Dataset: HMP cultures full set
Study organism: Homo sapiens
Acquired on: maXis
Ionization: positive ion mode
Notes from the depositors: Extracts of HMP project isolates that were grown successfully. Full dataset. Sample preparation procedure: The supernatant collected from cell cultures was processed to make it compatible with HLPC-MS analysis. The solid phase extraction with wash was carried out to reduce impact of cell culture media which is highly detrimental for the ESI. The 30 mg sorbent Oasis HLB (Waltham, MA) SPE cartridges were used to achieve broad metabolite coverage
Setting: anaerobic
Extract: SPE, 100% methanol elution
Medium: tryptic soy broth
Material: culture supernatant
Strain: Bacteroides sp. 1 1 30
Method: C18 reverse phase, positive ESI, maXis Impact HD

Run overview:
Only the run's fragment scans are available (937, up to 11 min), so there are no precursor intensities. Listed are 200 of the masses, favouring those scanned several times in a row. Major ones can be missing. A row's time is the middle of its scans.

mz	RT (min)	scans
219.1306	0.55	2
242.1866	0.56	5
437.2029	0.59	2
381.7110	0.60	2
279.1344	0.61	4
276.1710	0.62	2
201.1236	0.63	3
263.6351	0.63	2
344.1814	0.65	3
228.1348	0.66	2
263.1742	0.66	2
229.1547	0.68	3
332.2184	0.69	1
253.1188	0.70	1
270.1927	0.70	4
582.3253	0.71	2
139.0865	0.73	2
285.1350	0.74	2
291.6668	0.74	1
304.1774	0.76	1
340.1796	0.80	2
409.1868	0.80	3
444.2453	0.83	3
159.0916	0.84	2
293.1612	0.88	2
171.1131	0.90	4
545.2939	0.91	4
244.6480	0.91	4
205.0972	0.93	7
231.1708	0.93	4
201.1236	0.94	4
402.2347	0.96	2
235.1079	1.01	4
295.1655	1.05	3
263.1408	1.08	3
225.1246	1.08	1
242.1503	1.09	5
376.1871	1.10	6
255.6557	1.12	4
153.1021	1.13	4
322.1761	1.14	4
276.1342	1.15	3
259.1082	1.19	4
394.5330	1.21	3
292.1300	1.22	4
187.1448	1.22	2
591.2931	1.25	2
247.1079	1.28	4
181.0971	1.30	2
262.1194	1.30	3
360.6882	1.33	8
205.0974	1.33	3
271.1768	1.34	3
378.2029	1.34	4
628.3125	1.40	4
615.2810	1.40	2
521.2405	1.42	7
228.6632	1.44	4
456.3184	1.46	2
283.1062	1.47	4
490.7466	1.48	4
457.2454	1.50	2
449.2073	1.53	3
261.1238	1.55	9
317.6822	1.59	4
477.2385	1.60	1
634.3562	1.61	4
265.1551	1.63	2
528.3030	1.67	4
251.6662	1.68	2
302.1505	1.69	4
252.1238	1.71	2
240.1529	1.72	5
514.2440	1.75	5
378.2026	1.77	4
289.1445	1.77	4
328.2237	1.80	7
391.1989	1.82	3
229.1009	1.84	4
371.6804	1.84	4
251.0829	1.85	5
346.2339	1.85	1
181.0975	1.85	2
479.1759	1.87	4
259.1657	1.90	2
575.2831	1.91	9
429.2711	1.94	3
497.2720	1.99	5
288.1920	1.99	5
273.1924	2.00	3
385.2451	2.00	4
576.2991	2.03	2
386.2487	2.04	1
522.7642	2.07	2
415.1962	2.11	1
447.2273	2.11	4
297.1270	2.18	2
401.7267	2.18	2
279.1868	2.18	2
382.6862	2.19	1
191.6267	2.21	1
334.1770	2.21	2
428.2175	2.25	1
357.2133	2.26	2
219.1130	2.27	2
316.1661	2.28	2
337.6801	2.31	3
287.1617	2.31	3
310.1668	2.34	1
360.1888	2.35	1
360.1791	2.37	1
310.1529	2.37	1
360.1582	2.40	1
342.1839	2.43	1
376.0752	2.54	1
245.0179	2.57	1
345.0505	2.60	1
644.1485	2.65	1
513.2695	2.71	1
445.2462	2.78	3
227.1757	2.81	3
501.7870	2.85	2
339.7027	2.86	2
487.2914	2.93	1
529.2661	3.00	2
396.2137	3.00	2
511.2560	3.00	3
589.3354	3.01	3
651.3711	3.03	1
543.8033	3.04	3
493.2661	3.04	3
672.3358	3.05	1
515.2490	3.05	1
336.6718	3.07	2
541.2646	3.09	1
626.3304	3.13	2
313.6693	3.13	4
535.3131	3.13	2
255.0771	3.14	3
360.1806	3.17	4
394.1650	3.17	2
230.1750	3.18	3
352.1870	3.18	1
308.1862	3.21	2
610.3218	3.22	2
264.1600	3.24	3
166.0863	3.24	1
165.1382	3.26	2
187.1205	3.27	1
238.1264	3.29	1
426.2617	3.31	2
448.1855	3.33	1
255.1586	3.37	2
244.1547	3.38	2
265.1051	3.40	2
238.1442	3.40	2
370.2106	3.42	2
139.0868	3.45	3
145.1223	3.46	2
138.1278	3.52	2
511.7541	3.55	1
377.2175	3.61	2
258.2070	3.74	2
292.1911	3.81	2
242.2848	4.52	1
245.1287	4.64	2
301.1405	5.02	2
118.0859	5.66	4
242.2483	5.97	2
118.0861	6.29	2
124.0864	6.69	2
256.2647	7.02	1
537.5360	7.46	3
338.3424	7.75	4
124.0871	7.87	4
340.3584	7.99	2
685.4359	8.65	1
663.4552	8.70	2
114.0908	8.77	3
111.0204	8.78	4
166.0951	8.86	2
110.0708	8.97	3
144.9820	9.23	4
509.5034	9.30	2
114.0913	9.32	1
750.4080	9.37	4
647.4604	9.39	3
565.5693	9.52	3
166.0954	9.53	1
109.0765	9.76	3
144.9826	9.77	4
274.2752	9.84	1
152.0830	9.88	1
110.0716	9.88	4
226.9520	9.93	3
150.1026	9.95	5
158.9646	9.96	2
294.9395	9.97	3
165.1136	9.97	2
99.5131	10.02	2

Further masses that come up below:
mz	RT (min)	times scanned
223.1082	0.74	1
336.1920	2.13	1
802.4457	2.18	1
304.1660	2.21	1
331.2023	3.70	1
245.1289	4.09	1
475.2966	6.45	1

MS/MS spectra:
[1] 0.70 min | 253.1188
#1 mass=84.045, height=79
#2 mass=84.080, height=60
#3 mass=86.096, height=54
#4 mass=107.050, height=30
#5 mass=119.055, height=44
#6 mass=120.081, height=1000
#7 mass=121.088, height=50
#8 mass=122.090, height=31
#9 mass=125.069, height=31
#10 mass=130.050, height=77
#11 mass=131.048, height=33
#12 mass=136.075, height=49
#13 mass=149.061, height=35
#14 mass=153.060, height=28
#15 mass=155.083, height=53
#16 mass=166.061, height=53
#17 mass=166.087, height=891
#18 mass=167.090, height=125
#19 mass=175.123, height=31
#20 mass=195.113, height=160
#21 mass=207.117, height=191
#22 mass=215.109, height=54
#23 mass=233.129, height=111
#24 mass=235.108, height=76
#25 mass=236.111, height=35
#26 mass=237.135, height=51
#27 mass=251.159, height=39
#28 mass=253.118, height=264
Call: Tentatively Ser-phe, NC(CO)C(=O)NC(Cc1ccccc1)C(=O)O or a related isomer (C12H16N2O4, [M+H]+). Class: Carboxylic acids and derivatives.
Peak formulas, by exact mass: 84.045 = C4H6NO+ (loss of C8H11NO3); 84.080 = C5H10N+ (loss of C7H7NO4); 86.096 = C5H12N+ (loss of C7H5NO4); 120.081 = C8H10N+ (loss of C4H7NO4); 130.050 = C5H8NO3+ (loss of C7H9NO); 136.075 = C8H10NO+ (loss of C4H7NO3); 166.087 = C9H12NO2+ (loss of C3H5NO2); 195.113 = C10H15N2O2+ (loss of C2H2O2); 235.108 = C12H15N2O3+ (loss of H2O); 253.118 = C12H17N2O4+ (precursor)

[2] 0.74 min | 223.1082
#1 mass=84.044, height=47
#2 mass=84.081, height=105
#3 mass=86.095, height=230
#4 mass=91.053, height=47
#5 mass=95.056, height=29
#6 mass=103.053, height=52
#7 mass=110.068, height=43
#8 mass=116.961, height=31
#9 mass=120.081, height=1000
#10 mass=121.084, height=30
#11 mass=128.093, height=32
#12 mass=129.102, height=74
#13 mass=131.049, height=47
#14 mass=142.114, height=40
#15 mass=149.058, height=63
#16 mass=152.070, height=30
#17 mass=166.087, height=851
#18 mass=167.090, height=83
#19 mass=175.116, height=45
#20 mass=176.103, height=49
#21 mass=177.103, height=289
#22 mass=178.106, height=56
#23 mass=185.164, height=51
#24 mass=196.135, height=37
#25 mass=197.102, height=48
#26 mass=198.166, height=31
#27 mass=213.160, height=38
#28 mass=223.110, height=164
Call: Formula C11H14N2O3, ion [M+H]+. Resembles Glycyl-L-phenylalanine (NCC(=O)NC(Cc1ccccc1)C(=O)O) but not peak for peak; possibly an isomer. (Organic acids and derivatives > Carboxylic acids and derivatives).
Peak formulas, by exact mass: 103.053 = C8H7+ (loss of C3H8N2O3); 120.081 = C8H10N+ (loss of C3H5NO3); 131.049 = C9H7O+ (loss of C2H8N2O2); 166.087 = C9H12NO2+ (loss of C2H3NO)

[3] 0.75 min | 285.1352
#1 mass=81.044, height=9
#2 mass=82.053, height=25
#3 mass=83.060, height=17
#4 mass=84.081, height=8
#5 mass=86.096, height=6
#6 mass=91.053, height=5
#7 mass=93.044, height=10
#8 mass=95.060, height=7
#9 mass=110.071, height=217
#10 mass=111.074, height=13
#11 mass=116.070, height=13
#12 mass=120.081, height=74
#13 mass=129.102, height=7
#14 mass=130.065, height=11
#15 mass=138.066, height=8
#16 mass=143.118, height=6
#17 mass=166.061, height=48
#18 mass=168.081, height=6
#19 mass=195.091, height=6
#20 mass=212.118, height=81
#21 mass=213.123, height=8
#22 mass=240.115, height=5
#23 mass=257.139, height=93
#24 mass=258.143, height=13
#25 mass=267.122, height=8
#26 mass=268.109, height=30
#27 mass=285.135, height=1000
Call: Likely CYCLO(-HIS-PHE), O=C1NC(Cc2cnc[nH]2)C(=O)NC1Cc1ccccc1 or a close isomer (C15H16N4O2, [M+H]+). Class: Carboxylic acids and derivatives.
Peak formulas, by exact mass: 81.044 = C4H5N2+; 83.060 = C4H7N2+; 93.044 = C5H5N2+ (loss of C10H12N2O2); 110.071 = C5H8N3+ (loss of C10H9NO2); 116.070 = C5H10NO2+ (loss of C10H7N3); 120.081 = C8H10N+ (loss of C7H7N3O2); 130.065 = C9H8N+ (loss of C6H9N3O2); 166.061 = C7H8N3O2+ (loss of C8H9N); 212.118 = C13H14N3+ (loss of C2H3NO2); 257.139 = C14H17N4O+ (loss of CO); 268.109 = C15H14N3O2+ (loss of NH3); 285.135 = C15H17N4O2+ (precursor)

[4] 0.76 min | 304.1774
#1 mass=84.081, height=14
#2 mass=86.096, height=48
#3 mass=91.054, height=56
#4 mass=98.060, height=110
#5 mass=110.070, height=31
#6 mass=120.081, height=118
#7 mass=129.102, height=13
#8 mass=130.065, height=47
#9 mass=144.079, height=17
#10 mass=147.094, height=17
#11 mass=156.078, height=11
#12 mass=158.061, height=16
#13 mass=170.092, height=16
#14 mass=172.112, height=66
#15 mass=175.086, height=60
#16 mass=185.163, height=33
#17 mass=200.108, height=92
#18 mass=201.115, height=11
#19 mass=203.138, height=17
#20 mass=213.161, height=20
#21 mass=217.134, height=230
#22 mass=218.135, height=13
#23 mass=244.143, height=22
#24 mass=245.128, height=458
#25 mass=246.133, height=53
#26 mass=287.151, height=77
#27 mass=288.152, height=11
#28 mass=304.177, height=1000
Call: Likely N=C(N)NCCCC1NC(=O)C(Cc2ccccc2)NC1=O or a close isomer (C15H21N5O2, [M+H]+). Class: Carboxylic acids and derivatives.
Peak formulas, by exact mass: 86.096 = C5H12N+; 91.054 = C7H7+; 98.060 = C5H8NO+; 110.070 = C5H8N3+ (loss of C10H14N2O2); 120.081 = C8H10N+ (loss of C7H12N4O2); 130.065 = C9H8N+ (loss of C6H14N4O2); 172.112 = C12H14N+ (loss of C3H8N4O2); 175.086 = C10H11N2O+ (loss of C5H11N3O); 217.134 = C13H17N2O+ (loss of C2H5N3O); 244.143 = C14H18N3O+ (loss of CH4N2O); 245.128 = C14H17N2O2+ (loss of CH5N3); 287.151 = C15H19N4O2+ (loss of NH3); 304.177 = C15H22N5O2+ (precursor)

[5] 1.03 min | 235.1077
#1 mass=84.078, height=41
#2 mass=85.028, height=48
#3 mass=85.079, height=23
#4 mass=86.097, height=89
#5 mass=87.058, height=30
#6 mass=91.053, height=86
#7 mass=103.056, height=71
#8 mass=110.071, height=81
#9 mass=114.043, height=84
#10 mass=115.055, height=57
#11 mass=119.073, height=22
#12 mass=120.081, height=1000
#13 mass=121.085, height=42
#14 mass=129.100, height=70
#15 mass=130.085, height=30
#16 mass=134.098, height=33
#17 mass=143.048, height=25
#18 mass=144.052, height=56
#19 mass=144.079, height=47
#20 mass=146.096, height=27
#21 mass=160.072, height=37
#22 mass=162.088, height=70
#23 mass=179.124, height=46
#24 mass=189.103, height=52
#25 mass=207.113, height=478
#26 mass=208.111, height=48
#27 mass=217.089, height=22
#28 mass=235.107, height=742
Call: Likely CYCLO(-PHE-SER), O=C1NC(Cc2ccccc2)C(=O)NC1CO or a close isomer (C12H14N2O3, [M+H]+). Class: Carboxylic acids and derivatives.
Peak formulas, by exact mass: 85.028 = C4H5O2+ (loss of C8H10N2O); 91.053 = C7H7+ (loss of C5H8N2O3); 115.055 = C9H7+ (loss of C3H8N2O3); 120.081 = C8H10N+ (loss of C4H5NO3); 144.079 = C10H10N+ (loss of C2H5NO3); 189.103 = C11H13N2O+ (loss of CH2O2); 207.113 = C11H15N2O2+ (loss of CO); 235.107 = C12H15N2O3+ (precursor)

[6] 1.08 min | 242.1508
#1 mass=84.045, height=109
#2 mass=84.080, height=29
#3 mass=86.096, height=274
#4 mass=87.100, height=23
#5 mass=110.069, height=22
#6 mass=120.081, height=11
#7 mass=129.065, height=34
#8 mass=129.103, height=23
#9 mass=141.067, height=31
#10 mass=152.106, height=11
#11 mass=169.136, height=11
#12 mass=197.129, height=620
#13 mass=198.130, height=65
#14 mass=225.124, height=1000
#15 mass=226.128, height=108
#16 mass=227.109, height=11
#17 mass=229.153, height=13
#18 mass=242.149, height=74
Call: Tentatively CC(C)CC1NC(=O)C(CCC(N)=O)NC1=O or a related isomer (C11H19N3O3, [M+H]+). Class: Carboxylic acids and derivatives.
Peak formulas, by exact mass: 84.045 = C4H6NO+ (loss of C7H14N2O2); 86.096 = C5H12N+ (loss of C6H8N2O3); 197.129 = C10H17N2O2+ (loss of CH3NO); 225.124 = C11H17N2O3+ (loss of NH3); 242.149 = C11H20N3O3+ (precursor)

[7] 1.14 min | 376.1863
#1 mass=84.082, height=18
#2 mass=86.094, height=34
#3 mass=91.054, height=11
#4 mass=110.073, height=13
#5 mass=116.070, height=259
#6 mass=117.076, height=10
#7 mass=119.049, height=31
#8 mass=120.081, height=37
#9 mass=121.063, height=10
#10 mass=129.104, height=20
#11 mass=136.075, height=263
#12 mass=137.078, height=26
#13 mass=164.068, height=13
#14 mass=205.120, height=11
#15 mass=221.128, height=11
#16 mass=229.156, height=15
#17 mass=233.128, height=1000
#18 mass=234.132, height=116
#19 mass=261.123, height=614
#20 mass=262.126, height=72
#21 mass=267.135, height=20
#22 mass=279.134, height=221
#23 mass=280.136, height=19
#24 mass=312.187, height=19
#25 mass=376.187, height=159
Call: Likely Pro-Tyr-Pro, O=C(NC(Cc1ccc(O)cc1)C(=O)N1CCCC1C(=O)O)C1CCCN1 or a close isomer (C19H25N3O5, [M+H]+).
Peak formulas, by exact mass: 116.070 = C5H10NO2+; 136.075 = C8H10NO+; 233.128 = C13H17N2O2+ (loss of C6H9NO3); 261.123 = C14H17N2O3+ (loss of C5H9NO2); 279.134 = C14H19N2O4+ (loss of C5H7NO); 376.187 = C19H26N3O5+ (precursor)

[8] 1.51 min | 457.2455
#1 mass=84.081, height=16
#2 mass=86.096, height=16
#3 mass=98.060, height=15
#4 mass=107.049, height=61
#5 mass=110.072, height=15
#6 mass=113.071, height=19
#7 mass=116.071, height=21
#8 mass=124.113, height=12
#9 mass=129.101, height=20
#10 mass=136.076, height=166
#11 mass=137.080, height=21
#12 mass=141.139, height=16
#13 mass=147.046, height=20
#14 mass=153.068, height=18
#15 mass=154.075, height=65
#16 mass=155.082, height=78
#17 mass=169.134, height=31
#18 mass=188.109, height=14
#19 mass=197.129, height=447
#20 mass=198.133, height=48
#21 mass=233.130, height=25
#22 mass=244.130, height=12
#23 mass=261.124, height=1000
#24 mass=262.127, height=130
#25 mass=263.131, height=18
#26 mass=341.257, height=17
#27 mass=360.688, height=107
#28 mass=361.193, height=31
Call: Tentatively Mabetailiamide, CC(C)C1NC(=O)C2CCCN2C(=O)C(Cc2ccc(O)cc2)NC(=O)C2CCCN2C1=O or a related isomer (C24H32N4O5, [M+H]+). Class: Carboxylic acids and derivatives.
Peak formulas, by exact mass: 107.049 = C7H7O+; 136.076 = C8H10NO+; 155.082 = C7H11N2O2+; 197.129 = C10H17N2O2+; 261.124 = C14H17N2O3+ (loss of C10H16N2O2)

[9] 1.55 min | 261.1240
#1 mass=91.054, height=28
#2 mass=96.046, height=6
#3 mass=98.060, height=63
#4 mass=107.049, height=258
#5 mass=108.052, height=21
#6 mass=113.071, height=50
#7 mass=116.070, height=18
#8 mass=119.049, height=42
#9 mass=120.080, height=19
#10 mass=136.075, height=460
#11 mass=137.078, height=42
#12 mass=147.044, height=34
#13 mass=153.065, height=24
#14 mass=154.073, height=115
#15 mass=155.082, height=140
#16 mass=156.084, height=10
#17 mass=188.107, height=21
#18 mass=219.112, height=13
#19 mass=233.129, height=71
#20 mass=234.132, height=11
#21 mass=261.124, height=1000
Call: [M+H]+, C14H16N2O3, O=C1C(Cc2ccc(O)cc2)N=C(O)C2CCCN12, cyclo(tyrosyl-prolyl) [level 2] Stereochemistry is not determined. Belongs to Organic acids and derivatives > Carboxylic acids and derivatives.
Peak formulas, by exact mass: 91.054 = C7H7+ benzyl/tropylium; 98.060 = C5H8NO+ (loss of C9H9NO2); 107.049 = C7H7O+ hydroxybenzyl; 113.071 = C5H9N2O+ (loss of C9H8O2); 119.049 = C8H7O+ (loss of C6H10N2O2); 136.075 = C8H10NO+ tyrosine immonium; 147.044 = C9H7O2+ (loss of C5H10N2O); 153.065 = C7H9N2O2+ from *C1N=C(O)C2CCCN2C1=O; 154.073 = C7H10N2O2+•; 155.082 = C7H11N2O2+ from *C1N=C(O)C2CCCN2C1=O; 188.107 = C12H14NO+ (loss of C2H3NO2); 233.129 = C13H17N2O2+ (loss of CO); 261.124 = C14H17N2O3+ (precursor)

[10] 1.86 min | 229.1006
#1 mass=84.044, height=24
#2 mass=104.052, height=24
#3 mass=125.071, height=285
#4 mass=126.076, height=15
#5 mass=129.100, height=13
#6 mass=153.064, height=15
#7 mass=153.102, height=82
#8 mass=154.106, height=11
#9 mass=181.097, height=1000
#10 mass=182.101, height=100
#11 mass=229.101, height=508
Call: Tentatively cyclo(methionylpropyl), CSCCC1NC(=O)C2CCCN2C1=O or a related isomer (C10H16N2O2S, [M+H]+).
Peak formulas, by exact mass: 125.071 = C6H9N2O+ (loss of C4H8OS); 153.102 = C8H13N2O+ (loss of C2H4OS); 181.097 = C9H13N2O2+ (loss of CH4S); 229.101 = C10H17N2O2S+ (precursor)

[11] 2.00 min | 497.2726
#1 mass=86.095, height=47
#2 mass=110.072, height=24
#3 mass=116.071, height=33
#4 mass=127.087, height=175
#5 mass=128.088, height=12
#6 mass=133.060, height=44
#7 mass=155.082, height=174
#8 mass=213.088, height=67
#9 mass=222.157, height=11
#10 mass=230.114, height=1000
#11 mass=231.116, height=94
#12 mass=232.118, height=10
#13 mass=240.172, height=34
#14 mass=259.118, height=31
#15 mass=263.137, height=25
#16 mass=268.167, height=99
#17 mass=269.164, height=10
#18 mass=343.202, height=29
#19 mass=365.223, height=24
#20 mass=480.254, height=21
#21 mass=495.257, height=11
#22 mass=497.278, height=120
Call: Tentatively CCC(C)C(NC(=O)C1CCCN1C(=O)CN)C(=O)N1CCCC1C(=O)NC(CC(N)=O)C(=O)O or a related isomer (C22H36N6O7, [M+H]+). Class: Polypeptides.
Peak formulas, by exact mass: 86.095 = C5H12N+; 127.087 = C6H11N2O+; 133.060 = C4H9N2O3+; 155.082 = C7H11N2O2+; 213.088 = C10H9N6+

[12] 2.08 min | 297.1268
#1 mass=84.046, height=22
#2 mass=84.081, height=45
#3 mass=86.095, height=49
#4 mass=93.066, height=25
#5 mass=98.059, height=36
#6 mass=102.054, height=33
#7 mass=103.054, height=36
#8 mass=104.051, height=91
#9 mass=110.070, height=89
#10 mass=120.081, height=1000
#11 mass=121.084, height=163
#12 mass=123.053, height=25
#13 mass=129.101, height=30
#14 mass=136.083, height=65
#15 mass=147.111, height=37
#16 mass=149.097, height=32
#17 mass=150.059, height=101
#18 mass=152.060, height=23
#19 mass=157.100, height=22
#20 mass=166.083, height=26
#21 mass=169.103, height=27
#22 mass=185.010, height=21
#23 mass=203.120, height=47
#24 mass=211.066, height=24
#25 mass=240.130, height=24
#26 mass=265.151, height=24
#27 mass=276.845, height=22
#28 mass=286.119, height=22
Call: Tentative: H-Phe-Met-OH (C14H20N2O3S, [M+H]+), CSCCC(NC(=O)C(N)Cc1ccccc1)C(=O)O, or a close isomer.
Peak formulas, by exact mass: 84.081 = C5H10N+; 103.054 = C8H7+ (loss of C6H14N2O3S); 120.081 = C8H10N+ (loss of C6H11NO3S); 150.059 = C5H12NO2S+ (loss of C9H9NO)

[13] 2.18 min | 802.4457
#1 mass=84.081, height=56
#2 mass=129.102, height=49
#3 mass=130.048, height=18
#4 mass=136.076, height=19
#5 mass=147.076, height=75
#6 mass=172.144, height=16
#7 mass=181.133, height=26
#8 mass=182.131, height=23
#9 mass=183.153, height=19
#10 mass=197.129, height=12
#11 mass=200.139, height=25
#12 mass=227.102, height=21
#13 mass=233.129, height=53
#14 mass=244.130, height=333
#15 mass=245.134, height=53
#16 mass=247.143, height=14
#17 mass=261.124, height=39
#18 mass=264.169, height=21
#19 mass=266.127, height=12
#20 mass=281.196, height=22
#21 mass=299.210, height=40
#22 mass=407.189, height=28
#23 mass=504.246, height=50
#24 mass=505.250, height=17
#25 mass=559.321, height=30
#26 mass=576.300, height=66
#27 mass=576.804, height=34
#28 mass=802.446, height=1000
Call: Tentatively CC(NC(=O)C(N)CCCCN)C(=O)NC(C(=O)N1CCCC1C(=O)NC(Cc1ccc(O)cc1)C(=O)N1CCCC1C(=O)NC(CCC(N)=O)C(=O)O)C(C)C or a related isomer (C38H59N9O10, [M+H]+). Class: Carboxylic acids and derivatives.
Peak formulas, by exact mass: 84.081 = C5H10N+; 129.102 = C6H13N2O+; 136.076 = C8H10NO+; 147.076 = C5H11N2O3+; 172.144 = C8H18N3O+; 181.133 = C10H17N2O+; 200.139 = C9H18N3O2+; 233.129 = C13H17N2O2+; 247.143 = C14H19N2O2+; 261.124 = C14H17N2O3+; 264.169 = C14H22N3O2+; 299.210 = C19H27N2O+; 802.446 = C38H60N9O10+ (precursor)

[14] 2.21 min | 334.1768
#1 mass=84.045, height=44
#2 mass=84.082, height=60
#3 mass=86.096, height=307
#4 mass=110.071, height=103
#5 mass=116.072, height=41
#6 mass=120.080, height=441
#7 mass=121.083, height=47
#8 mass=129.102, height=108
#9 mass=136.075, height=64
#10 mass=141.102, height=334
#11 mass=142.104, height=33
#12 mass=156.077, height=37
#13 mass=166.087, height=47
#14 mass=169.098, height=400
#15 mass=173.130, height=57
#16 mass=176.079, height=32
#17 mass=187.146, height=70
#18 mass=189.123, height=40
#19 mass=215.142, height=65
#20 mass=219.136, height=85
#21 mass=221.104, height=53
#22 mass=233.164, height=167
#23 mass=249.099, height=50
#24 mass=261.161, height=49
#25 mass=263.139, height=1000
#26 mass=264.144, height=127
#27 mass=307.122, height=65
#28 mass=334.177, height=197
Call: Likely Ala-Pro-Phe, CC(N)C(=O)N1CCCC1C(=O)NC(Cc1ccccc1)C(=O)O or a close isomer (C17H23N3O4, [M+H]+). Class: Polypeptides.
Peak formulas, by exact mass: 84.045 = C4H6NO+; 84.082 = C5H10N+; 86.096 = C5H12N+; 110.071 = C5H8N3+; 120.080 = C8H10N+; 129.102 = C6H13N2O+; 136.075 = C8H10NO+ (loss of C9H14N2O3); 141.102 = C7H13N2O+ (loss of C10H11NO3); 169.098 = C8H13N2O2+ (loss of C9H11NO2); 215.142 = C15H19O+ (loss of C2H5N3O3); 233.164 = C14H21N2O+ (loss of C3H3NO3); 263.139 = C14H19N2O3+ (loss of C3H5NO); 334.177 = C17H24N3O4+ (precursor)

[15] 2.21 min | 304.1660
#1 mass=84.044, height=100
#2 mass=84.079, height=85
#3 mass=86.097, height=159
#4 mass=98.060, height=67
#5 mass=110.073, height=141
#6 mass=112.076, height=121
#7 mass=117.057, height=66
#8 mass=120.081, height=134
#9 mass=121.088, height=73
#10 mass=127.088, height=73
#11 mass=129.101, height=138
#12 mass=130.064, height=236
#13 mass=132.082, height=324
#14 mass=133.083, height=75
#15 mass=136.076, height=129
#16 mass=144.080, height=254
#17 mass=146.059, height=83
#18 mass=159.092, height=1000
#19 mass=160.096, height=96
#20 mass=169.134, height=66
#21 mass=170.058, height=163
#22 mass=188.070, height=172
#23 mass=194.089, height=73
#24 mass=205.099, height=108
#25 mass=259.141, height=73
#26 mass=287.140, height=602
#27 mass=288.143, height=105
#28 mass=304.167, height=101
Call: Tentatively tryptophylvaline, CC(C)C(NC(=O)C(N)Cc1c[nH]c2ccccc12)C(=O)O or a related isomer (C16H21N3O3, [M+H]+).
Peak formulas, by exact mass: 84.044 = C4H6NO+; 84.079 = C5H10N+; 86.097 = C5H12N+; 98.060 = C5H8NO+; 112.076 = C6H10NO+ (loss of C10H12N2O2); 120.081 = C8H10N+ (loss of C8H12N2O3); 130.064 = C9H8N+ (loss of C7H14N2O3); 136.076 = C8H10NO+ (loss of C8H12N2O2); 144.080 = C10H10N+ (loss of C6H12N2O3); 146.059 = C9H8NO+ (loss of C7H14N2O2); 159.092 = C10H11N2+ (loss of C6H11NO3); 169.134 = C9H17N2O+ (loss of C7H5NO2); 188.070 = C11H10NO2+ (loss of C5H12N2O); 287.140 = C16H19N2O3+ (loss of NH3); 304.167 = C16H22N3O3+ (precursor)

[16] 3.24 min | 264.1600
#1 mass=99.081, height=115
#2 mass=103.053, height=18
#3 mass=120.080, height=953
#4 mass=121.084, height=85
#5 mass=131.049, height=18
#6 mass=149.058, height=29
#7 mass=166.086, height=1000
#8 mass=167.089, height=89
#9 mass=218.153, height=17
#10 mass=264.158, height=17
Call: Phe-C6:0, C15H21NO3, [M+H]+, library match (level 2). SMILES C(c1ccccc1)C(NC(=O)CCCCC)C(=O)O.
Peak formulas, by exact mass: 99.081 = C6H11O+ from *C(=O)CCCCC; 103.053 = C8H7+ (loss of C7H15NO3); 120.080 = C8H10N+ phenylalanine immonium; 131.049 = C9H7O+ (loss of C6H15NO2); 149.058 = C9H9O2+ from *C(Cc1ccccc1)C(=O)O; 166.086 = C9H12NO2+ from *NC(Cc1ccccc1)C(=O)O; 218.153 = C14H20NO+ (loss of CH2O2); 264.158 = C15H22NO3+ (precursor)

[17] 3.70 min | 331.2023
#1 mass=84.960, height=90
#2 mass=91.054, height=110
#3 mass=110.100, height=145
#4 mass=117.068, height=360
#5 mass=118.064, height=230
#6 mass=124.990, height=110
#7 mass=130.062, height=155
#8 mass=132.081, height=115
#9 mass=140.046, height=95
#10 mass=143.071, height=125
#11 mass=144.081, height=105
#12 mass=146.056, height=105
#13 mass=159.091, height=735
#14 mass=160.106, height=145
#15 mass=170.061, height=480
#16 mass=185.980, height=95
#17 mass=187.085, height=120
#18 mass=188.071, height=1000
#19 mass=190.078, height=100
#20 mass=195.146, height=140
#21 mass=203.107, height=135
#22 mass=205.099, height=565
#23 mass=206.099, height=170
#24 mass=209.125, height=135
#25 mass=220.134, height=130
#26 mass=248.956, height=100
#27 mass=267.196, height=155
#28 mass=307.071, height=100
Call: Likely Trp-C8:0, CCCCCCCC(=O)NC(Cc1c[nH]c2ccccc12)C(=O)O or a close isomer (C19H26N2O3, [M+H]+). Class: Carboxylic acids and derivatives.
Chance of each structure for C19H26N2O3 [M+H]+: Trp-C8:0, CCCCCCCC(=O)NC(Cc1c[nH]c2ccccc12)C(=O)O (32%); none of these (68%)
Peak formulas, by exact mass: 91.054 = C7H7+; 118.064 = C8H8N+; 132.081 = C9H10N+ (loss of C10H17NO3); 143.071 = C7H11O3+ (loss of C12H16N2); 144.081 = C10H10N+ (loss of C9H17NO3); 159.091 = C10H11N2+ (loss of C9H16O3); 170.061 = C11H8NO+ (loss of C8H19NO2); 187.085 = C11H11N2O+ (loss of C8H16O2); 188.071 = C11H10NO2+ (loss of C8H17NO); 203.107 = C13H15O2+ (loss of C6H12N2O); 220.134 = C13H18NO2+ (loss of C6H9NO)

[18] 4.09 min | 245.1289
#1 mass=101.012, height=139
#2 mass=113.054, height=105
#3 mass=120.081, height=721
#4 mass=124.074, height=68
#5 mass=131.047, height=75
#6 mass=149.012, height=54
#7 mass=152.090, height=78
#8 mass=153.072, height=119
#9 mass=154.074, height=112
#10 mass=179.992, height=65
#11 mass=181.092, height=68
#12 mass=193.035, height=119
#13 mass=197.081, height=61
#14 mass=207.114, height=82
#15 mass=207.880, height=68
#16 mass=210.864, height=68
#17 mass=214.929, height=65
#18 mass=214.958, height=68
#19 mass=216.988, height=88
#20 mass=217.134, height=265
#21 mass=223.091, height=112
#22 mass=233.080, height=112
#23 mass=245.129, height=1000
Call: Tentatively cyclo(L-Phe-D-Pro), O=C1NC(Cc2ccccc2)C(=O)N2CCCC12 or a related isomer (C14H16N2O2, [M+H]+).
Chance of each structure for C14H16N2O2 [M+H]+: cyclo(L-Phe-D-Pro), O=C1NC(Cc2ccccc2)C(=O)N2CCCC12 (43%); none of these (57%)
Peak formulas, by exact mass: 120.081 = C8H10N+ (loss of C6H7NO2); 124.074 = C7H10NO+ (loss of C7H7NO); 154.074 = C7H10N2O2+•; 217.134 = C13H17N2O+ (loss of CO); 245.129 = C14H17N2O2+ (precursor)

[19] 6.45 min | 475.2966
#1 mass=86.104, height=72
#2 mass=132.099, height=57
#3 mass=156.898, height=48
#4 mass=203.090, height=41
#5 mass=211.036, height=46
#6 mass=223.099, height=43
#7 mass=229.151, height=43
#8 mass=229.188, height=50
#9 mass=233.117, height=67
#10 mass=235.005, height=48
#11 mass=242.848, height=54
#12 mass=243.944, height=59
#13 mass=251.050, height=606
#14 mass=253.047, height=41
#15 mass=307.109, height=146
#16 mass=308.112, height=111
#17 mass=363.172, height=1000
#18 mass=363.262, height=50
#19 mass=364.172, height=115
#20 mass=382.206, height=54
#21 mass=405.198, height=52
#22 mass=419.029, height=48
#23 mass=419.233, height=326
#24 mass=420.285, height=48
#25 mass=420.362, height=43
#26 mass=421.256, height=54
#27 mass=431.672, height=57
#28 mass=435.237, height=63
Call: [M+H]+ of C28H43O4P; best candidate, uncertain: bis(2,4-ditert-butylphenyl) hydrogen phosphate, CC(C)(C)c1ccc(OP(=O)(O)Oc2ccc(C(C)(C)C)cc2C(C)(C)C)c(C(C)(C)C)c1. This scan alone may not settle the call.
Chance of each structure for C28H43O4P [M+H]+: bis(2,4-ditert-butylphenyl) hydrogen phosphate, CC(C)(C)c1ccc(OP(=O)(O)Oc2ccc(C(C)(C)C)cc2C(C)(C)C)c(C(C)(C)C)c1 (53%); bis(3,5-ditert-butylphenyl) hydrogen phosphate, CC(C)(C)c1cc(OP(=O)(O)Oc2cc(C(C)(C)C)cc(C(C)(C)C)c2)cc(C(C)(C)C)c1 (3%); none of these (44%)
Peak formulas, by exact mass: 307.109 = C16H20O4P+ (loss of C12H24); 363.172 = C20H28O4P+ (loss of C8H16); 419.233 = C24H36O4P+ (loss of C4H8)

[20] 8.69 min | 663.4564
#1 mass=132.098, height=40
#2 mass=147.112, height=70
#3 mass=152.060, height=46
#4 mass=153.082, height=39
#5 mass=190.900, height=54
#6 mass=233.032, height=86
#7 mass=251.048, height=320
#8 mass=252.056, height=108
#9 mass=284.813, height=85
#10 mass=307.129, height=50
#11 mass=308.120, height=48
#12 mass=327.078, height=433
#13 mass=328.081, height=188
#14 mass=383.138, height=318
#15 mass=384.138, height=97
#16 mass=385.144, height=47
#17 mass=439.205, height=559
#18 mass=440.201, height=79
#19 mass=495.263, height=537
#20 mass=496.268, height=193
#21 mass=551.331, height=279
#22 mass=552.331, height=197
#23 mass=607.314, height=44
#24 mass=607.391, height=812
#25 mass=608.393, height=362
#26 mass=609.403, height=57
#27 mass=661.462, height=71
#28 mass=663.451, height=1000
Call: Tentative: Tris(2,4-di-tert-butylphenyl)phosphate (C42H63O4P, [M+H]+), CC(C)(C)c1ccc(OP(=O)(Oc2ccc(C(C)(C)C)cc2C(C)(C)C)Oc2ccc(C(C)(C)C)cc2C(C)(C)C)c(C(C)(C)C)c1, or a close isomer.
Peak formulas, by exact mass: 383.138 = C22H24O4P+; 439.205 = C26H32O4P+; 495.263 = C30H40O4P+ (loss of C12H24); 552.331 = C34H49O4P+•; 607.391 = C38H56O4P+ (loss of C4H8); 609.403 = C38H58O4P+ (loss of C4H6); 663.451 = C42H64O4P+ (precursor)

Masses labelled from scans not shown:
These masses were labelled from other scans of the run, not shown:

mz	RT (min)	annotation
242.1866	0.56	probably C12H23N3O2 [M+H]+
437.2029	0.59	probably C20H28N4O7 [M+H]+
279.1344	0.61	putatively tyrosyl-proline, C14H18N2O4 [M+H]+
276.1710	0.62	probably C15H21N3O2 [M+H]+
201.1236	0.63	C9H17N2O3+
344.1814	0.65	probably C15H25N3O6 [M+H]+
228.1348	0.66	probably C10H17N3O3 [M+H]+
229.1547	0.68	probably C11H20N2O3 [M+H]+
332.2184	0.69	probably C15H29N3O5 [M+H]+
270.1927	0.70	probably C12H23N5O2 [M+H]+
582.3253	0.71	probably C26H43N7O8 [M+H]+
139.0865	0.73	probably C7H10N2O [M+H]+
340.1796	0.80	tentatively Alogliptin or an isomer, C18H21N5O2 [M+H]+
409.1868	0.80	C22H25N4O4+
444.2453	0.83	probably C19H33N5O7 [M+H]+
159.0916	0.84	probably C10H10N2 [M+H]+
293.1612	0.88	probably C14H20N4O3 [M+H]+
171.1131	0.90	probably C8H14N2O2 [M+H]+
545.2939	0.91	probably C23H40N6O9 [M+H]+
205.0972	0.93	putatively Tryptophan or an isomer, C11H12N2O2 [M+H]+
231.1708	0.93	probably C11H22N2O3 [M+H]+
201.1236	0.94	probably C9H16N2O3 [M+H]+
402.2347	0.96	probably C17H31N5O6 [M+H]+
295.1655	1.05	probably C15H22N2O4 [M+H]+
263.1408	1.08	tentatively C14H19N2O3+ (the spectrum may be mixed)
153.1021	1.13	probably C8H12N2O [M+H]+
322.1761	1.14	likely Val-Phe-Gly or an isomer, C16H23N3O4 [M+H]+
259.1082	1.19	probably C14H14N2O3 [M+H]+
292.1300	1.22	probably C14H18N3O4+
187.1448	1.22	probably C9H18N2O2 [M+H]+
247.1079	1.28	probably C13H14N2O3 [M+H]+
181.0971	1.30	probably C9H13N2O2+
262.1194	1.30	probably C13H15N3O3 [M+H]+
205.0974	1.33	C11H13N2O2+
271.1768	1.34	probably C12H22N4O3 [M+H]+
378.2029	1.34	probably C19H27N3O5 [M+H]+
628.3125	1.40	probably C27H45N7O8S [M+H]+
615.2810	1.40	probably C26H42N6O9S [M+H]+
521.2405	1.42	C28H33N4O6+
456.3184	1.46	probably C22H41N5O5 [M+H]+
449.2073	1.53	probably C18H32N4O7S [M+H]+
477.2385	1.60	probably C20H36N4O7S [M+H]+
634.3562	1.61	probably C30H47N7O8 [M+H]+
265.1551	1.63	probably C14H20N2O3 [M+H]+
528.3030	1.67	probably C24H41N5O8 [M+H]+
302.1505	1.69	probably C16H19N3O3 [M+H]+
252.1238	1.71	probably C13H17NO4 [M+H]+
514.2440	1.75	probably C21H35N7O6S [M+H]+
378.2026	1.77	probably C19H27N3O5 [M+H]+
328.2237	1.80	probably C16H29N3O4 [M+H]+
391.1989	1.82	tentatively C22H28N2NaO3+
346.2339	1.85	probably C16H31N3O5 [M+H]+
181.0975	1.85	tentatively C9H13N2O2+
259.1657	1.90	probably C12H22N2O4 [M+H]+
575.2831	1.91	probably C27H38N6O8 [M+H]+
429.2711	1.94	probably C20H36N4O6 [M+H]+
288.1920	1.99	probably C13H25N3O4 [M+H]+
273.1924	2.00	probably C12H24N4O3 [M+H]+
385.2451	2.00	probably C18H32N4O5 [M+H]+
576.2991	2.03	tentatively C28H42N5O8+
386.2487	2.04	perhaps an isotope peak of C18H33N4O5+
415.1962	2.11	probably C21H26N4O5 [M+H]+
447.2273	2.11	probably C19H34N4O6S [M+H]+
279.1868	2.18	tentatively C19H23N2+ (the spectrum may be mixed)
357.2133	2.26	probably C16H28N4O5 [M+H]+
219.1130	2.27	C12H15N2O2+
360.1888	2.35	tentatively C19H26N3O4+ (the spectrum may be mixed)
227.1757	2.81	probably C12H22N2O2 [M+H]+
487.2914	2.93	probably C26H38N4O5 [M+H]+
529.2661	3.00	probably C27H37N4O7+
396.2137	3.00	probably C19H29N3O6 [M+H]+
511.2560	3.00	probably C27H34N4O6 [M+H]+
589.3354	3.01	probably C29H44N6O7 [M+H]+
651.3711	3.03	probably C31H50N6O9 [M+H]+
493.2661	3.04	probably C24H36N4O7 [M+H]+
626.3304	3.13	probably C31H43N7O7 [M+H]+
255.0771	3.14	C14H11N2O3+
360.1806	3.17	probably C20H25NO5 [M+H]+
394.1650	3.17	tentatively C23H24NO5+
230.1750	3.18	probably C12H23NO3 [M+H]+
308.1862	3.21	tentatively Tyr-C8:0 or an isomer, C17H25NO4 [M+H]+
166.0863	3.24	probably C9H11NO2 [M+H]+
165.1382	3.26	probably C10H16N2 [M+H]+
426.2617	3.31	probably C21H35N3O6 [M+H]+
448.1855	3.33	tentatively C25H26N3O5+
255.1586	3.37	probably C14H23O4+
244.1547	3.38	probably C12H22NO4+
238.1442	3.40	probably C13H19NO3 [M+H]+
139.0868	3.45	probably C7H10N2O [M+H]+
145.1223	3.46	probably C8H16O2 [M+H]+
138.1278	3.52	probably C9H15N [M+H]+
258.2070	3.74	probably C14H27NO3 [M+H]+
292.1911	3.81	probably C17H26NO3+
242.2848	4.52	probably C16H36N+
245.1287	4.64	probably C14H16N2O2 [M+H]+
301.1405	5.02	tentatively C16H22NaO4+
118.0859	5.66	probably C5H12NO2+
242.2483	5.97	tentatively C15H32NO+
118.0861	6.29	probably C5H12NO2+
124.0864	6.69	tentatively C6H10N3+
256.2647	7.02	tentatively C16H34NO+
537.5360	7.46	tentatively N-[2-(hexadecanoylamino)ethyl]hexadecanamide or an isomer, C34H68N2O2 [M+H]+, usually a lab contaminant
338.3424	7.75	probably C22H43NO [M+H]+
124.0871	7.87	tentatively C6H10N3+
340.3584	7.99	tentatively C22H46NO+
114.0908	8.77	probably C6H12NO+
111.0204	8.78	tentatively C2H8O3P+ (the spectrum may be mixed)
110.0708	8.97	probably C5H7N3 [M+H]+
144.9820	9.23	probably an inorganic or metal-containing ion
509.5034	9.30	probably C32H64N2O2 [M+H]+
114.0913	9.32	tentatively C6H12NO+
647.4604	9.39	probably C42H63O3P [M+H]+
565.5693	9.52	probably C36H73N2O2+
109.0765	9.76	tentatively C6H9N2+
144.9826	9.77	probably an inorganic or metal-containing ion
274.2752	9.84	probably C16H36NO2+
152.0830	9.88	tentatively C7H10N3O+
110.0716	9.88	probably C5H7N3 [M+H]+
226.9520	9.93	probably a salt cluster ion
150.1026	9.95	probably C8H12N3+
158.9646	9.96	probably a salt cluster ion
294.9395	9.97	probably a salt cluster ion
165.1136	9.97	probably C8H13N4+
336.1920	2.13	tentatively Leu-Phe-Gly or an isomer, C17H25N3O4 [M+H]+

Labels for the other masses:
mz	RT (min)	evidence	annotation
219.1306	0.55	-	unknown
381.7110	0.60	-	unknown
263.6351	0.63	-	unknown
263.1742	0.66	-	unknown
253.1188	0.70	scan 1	tentatively Ser-phe or an isomer, C12H16N2O4 [M+H]+
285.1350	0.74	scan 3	likely CYCLO(-HIS-PHE) or an isomer, C15H16N4O2 [M+H]+
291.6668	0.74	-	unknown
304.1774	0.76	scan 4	likely N=C(N)NCCCC1NC(=O)C(Cc2ccccc2)NC1=O or an isomer, C15H21N5O2 [M+H]+
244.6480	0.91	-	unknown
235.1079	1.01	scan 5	likely CYCLO(-PHE-SER) or an isomer, C12H14N2O3 [M+H]+
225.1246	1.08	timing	probably [M+H-NH3]+ of the molecule that gives 242.1503 (tentatively CC(C)CC1NC(=O)C(CCC(N)=O)NC1=O or an isomer)
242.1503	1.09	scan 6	tentatively CC(C)CC1NC(=O)C(CCC(N)=O)NC1=O or an isomer, C11H19N3O3 [M+H]+
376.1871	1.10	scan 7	likely Pro-Tyr-Pro or an isomer, C19H25N3O5 [M+H]+
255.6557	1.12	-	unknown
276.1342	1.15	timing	probably [M+NH4]+ of the molecule that gives 259.1082 (C14H14N2O3)
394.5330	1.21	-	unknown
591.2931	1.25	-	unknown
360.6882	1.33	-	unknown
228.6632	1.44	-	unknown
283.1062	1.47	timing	probably [M+Na]+ of the molecule that gives 261.1238 (putatively cyclo(tyrosyl-prolyl))
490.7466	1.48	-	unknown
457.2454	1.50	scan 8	tentatively Mabetailiamide or an isomer, C24H32N4O5 [M+H]+
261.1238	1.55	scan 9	putatively cyclo(tyrosyl-prolyl), C14H16N2O3 [M+H]+
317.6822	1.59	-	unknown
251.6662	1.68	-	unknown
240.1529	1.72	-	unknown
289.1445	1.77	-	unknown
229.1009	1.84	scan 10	tentatively cyclo(methionylpropyl) or an isomer, C10H16N2O2S [M+H]+
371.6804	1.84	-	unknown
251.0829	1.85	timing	probably [M+Na]+ of the molecule that gives 229.1009 (tentatively cyclo(methionylpropyl) or an isomer)
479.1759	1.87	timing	probably [2M+Na]+ of the molecule that gives 229.1009 (tentatively cyclo(methionylpropyl) or an isomer)
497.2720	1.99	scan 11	tentatively CCC(C)C(NC(=O)C1CCCN1C(=O)CN)C(=O)N1CCCC1C(=O)NC(CC(N)=O)C(=O)O or an isomer, C22H36N6O7 [M+H]+
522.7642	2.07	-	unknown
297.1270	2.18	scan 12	tentatively H-Phe-Met-OH or an isomer, C14H20N2O3S [M+H]+
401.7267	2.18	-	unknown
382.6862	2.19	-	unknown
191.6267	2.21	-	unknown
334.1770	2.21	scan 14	likely Ala-Pro-Phe or an isomer, C17H23N3O4 [M+H]+
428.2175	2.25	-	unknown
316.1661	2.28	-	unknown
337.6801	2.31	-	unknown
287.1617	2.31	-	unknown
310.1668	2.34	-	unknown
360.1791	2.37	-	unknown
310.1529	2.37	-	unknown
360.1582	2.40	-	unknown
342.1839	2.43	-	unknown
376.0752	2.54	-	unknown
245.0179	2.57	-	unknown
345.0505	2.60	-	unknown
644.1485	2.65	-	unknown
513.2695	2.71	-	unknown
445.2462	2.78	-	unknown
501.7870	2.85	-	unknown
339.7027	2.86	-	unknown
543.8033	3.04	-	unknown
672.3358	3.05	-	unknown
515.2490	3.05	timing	probably [M+Na]+ of the molecule that gives 493.2661 (C24H36N4O7)
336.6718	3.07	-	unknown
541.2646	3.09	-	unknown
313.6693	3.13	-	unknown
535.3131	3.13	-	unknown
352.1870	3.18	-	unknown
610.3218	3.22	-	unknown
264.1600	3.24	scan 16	putatively Phe-C6:0, C15H21NO3 [M+H]+
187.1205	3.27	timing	probably [M+Na]+ of the molecule that gives 165.1382 (C10H16N2)
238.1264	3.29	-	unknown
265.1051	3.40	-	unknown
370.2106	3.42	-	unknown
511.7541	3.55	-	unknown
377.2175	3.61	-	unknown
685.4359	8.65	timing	probably [M+Na]+ of the molecule that gives 663.4552 (tentatively Tris(2,4-di-tert-butylphenyl)phosphate or an isomer), usually a lab contaminant
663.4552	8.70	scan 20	tentatively Tris(2,4-di-tert-butylphenyl)phosphate or an isomer, C42H63O4P [M+H]+, usually a lab contaminant
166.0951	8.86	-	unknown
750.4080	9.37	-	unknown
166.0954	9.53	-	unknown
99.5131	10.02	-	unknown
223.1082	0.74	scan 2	tentatively Glycyl-L-phenylalanine or an isomer, C11H14N2O3 [M+H]+
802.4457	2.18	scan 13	tentatively CC(NC(=O)C(N)CCCCN)C(=O)NC(C(=O)N1CCCC1C(=O)NC(Cc1ccc(O)cc1)C(=O)N1CCCC1C(=O)NC(CCC(N)=O)C(=O)O)C(C)C or an isomer, C38H59N9O10 [M+H]+
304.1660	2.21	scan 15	tentatively tryptophylvaline or an isomer, C16H21N3O3 [M+H]+
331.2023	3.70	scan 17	likely Trp-C8:0 or an isomer, C19H26N2O3 [M+H]+
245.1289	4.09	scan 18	tentatively cyclo(L-Phe-D-Pro) or an isomer, C14H16N2O2 [M+H]+
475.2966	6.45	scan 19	tentatively bis(2,4-ditert-butylphenyl) hydrogen phosphate, C28H43O4P [M+H]+, usually a lab contaminant

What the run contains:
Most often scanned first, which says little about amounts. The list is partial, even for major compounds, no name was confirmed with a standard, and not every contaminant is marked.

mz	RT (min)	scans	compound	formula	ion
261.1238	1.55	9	putatively cyclo(tyrosyl-prolyl)	C14H16N2O3	[M+H]+
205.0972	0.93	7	putatively Tryptophan or an isomer	C11H12N2O2	[M+H]+
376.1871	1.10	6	likely Pro-Tyr-Pro or an isomer	C19H25N3O5	[M+H]+
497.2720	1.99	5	tentatively CCC(C)C(NC(=O)C1CCCN1C(=O)CN)C(=O)N1CCCC1C(=O)NC(CC(N)=O)C(=O)O or an isomer	C22H36N6O7	[M+H]+
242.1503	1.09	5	tentatively CC(C)CC1NC(=O)C(CCC(N)=O)NC1=O or an isomer	C11H19N3O3	[M+H]+
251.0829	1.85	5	tentatively cyclo(methionylpropyl) or an isomer	C10H16N2O2S	probably [M+Na]+
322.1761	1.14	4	likely Val-Phe-Gly or an isomer	C16H23N3O4	[M+H]+
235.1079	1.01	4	likely CYCLO(-PHE-SER) or an isomer	C12H14N2O3	[M+H]+
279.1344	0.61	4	putatively tyrosyl-proline	C14H18N2O4	[M+H]+
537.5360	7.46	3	tentatively N-[2-(hexadecanoylamino)ethyl]hexadecanamide or an isomer, usually a lab contaminant	C34H68N2O2	[M+H]+
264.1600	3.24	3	putatively Phe-C6:0	C15H21NO3	[M+H]+
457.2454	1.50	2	tentatively Mabetailiamide or an isomer	C24H32N4O5	[M+H]+
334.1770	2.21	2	likely Ala-Pro-Phe or an isomer	C17H23N3O4	[M+H]+
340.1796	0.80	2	tentatively Alogliptin or an isomer	C18H21N5O2	[M+H]+
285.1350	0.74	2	likely CYCLO(-HIS-PHE) or an isomer	C15H16N4O2	[M+H]+
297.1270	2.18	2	tentatively H-Phe-Met-OH or an isomer	C14H20N2O3S	[M+H]+
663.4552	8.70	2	tentatively Tris(2,4-di-tert-butylphenyl)phosphate or an isomer, usually a lab contaminant	C42H63O4P	[M+H]+
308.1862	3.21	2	tentatively Tyr-C8:0 or an isomer	C17H25NO4	[M+H]+
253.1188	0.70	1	tentatively Ser-phe or an isomer	C12H16N2O4	[M+H]+
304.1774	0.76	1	likely N=C(N)NCCCC1NC(=O)C(Cc2ccccc2)NC1=O or an isomer	C15H21N5O2	[M+H]+
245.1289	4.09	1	tentatively cyclo(L-Phe-D-Pro) or an isomer	C14H16N2O2	[M+H]+
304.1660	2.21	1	tentatively tryptophylvaline or an isomer	C16H21N3O3	[M+H]+
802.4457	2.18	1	tentatively CC(NC(=O)C(N)CCCCN)C(=O)NC(C(=O)N1CCCC1C(=O)NC(Cc1ccc(O)cc1)C(=O)N1CCCC1C(=O)NC(CCC(N)=O)C(=O)O)C(C)C or an isomer	C38H59N9O10	[M+H]+
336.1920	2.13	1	tentatively Leu-Phe-Gly or an isomer	C17H25N3O4	[M+H]+
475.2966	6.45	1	tentatively bis(2,4-ditert-butylphenyl) hydrogen phosphate, usually a lab contaminant	C28H43O4P	[M+H]+
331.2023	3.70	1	likely Trp-C8:0 or an isomer	C19H26N2O3	[M+H]+
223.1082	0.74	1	tentatively Glycyl-L-phenylalanine or an isomer	C11H14N2O3	[M+H]+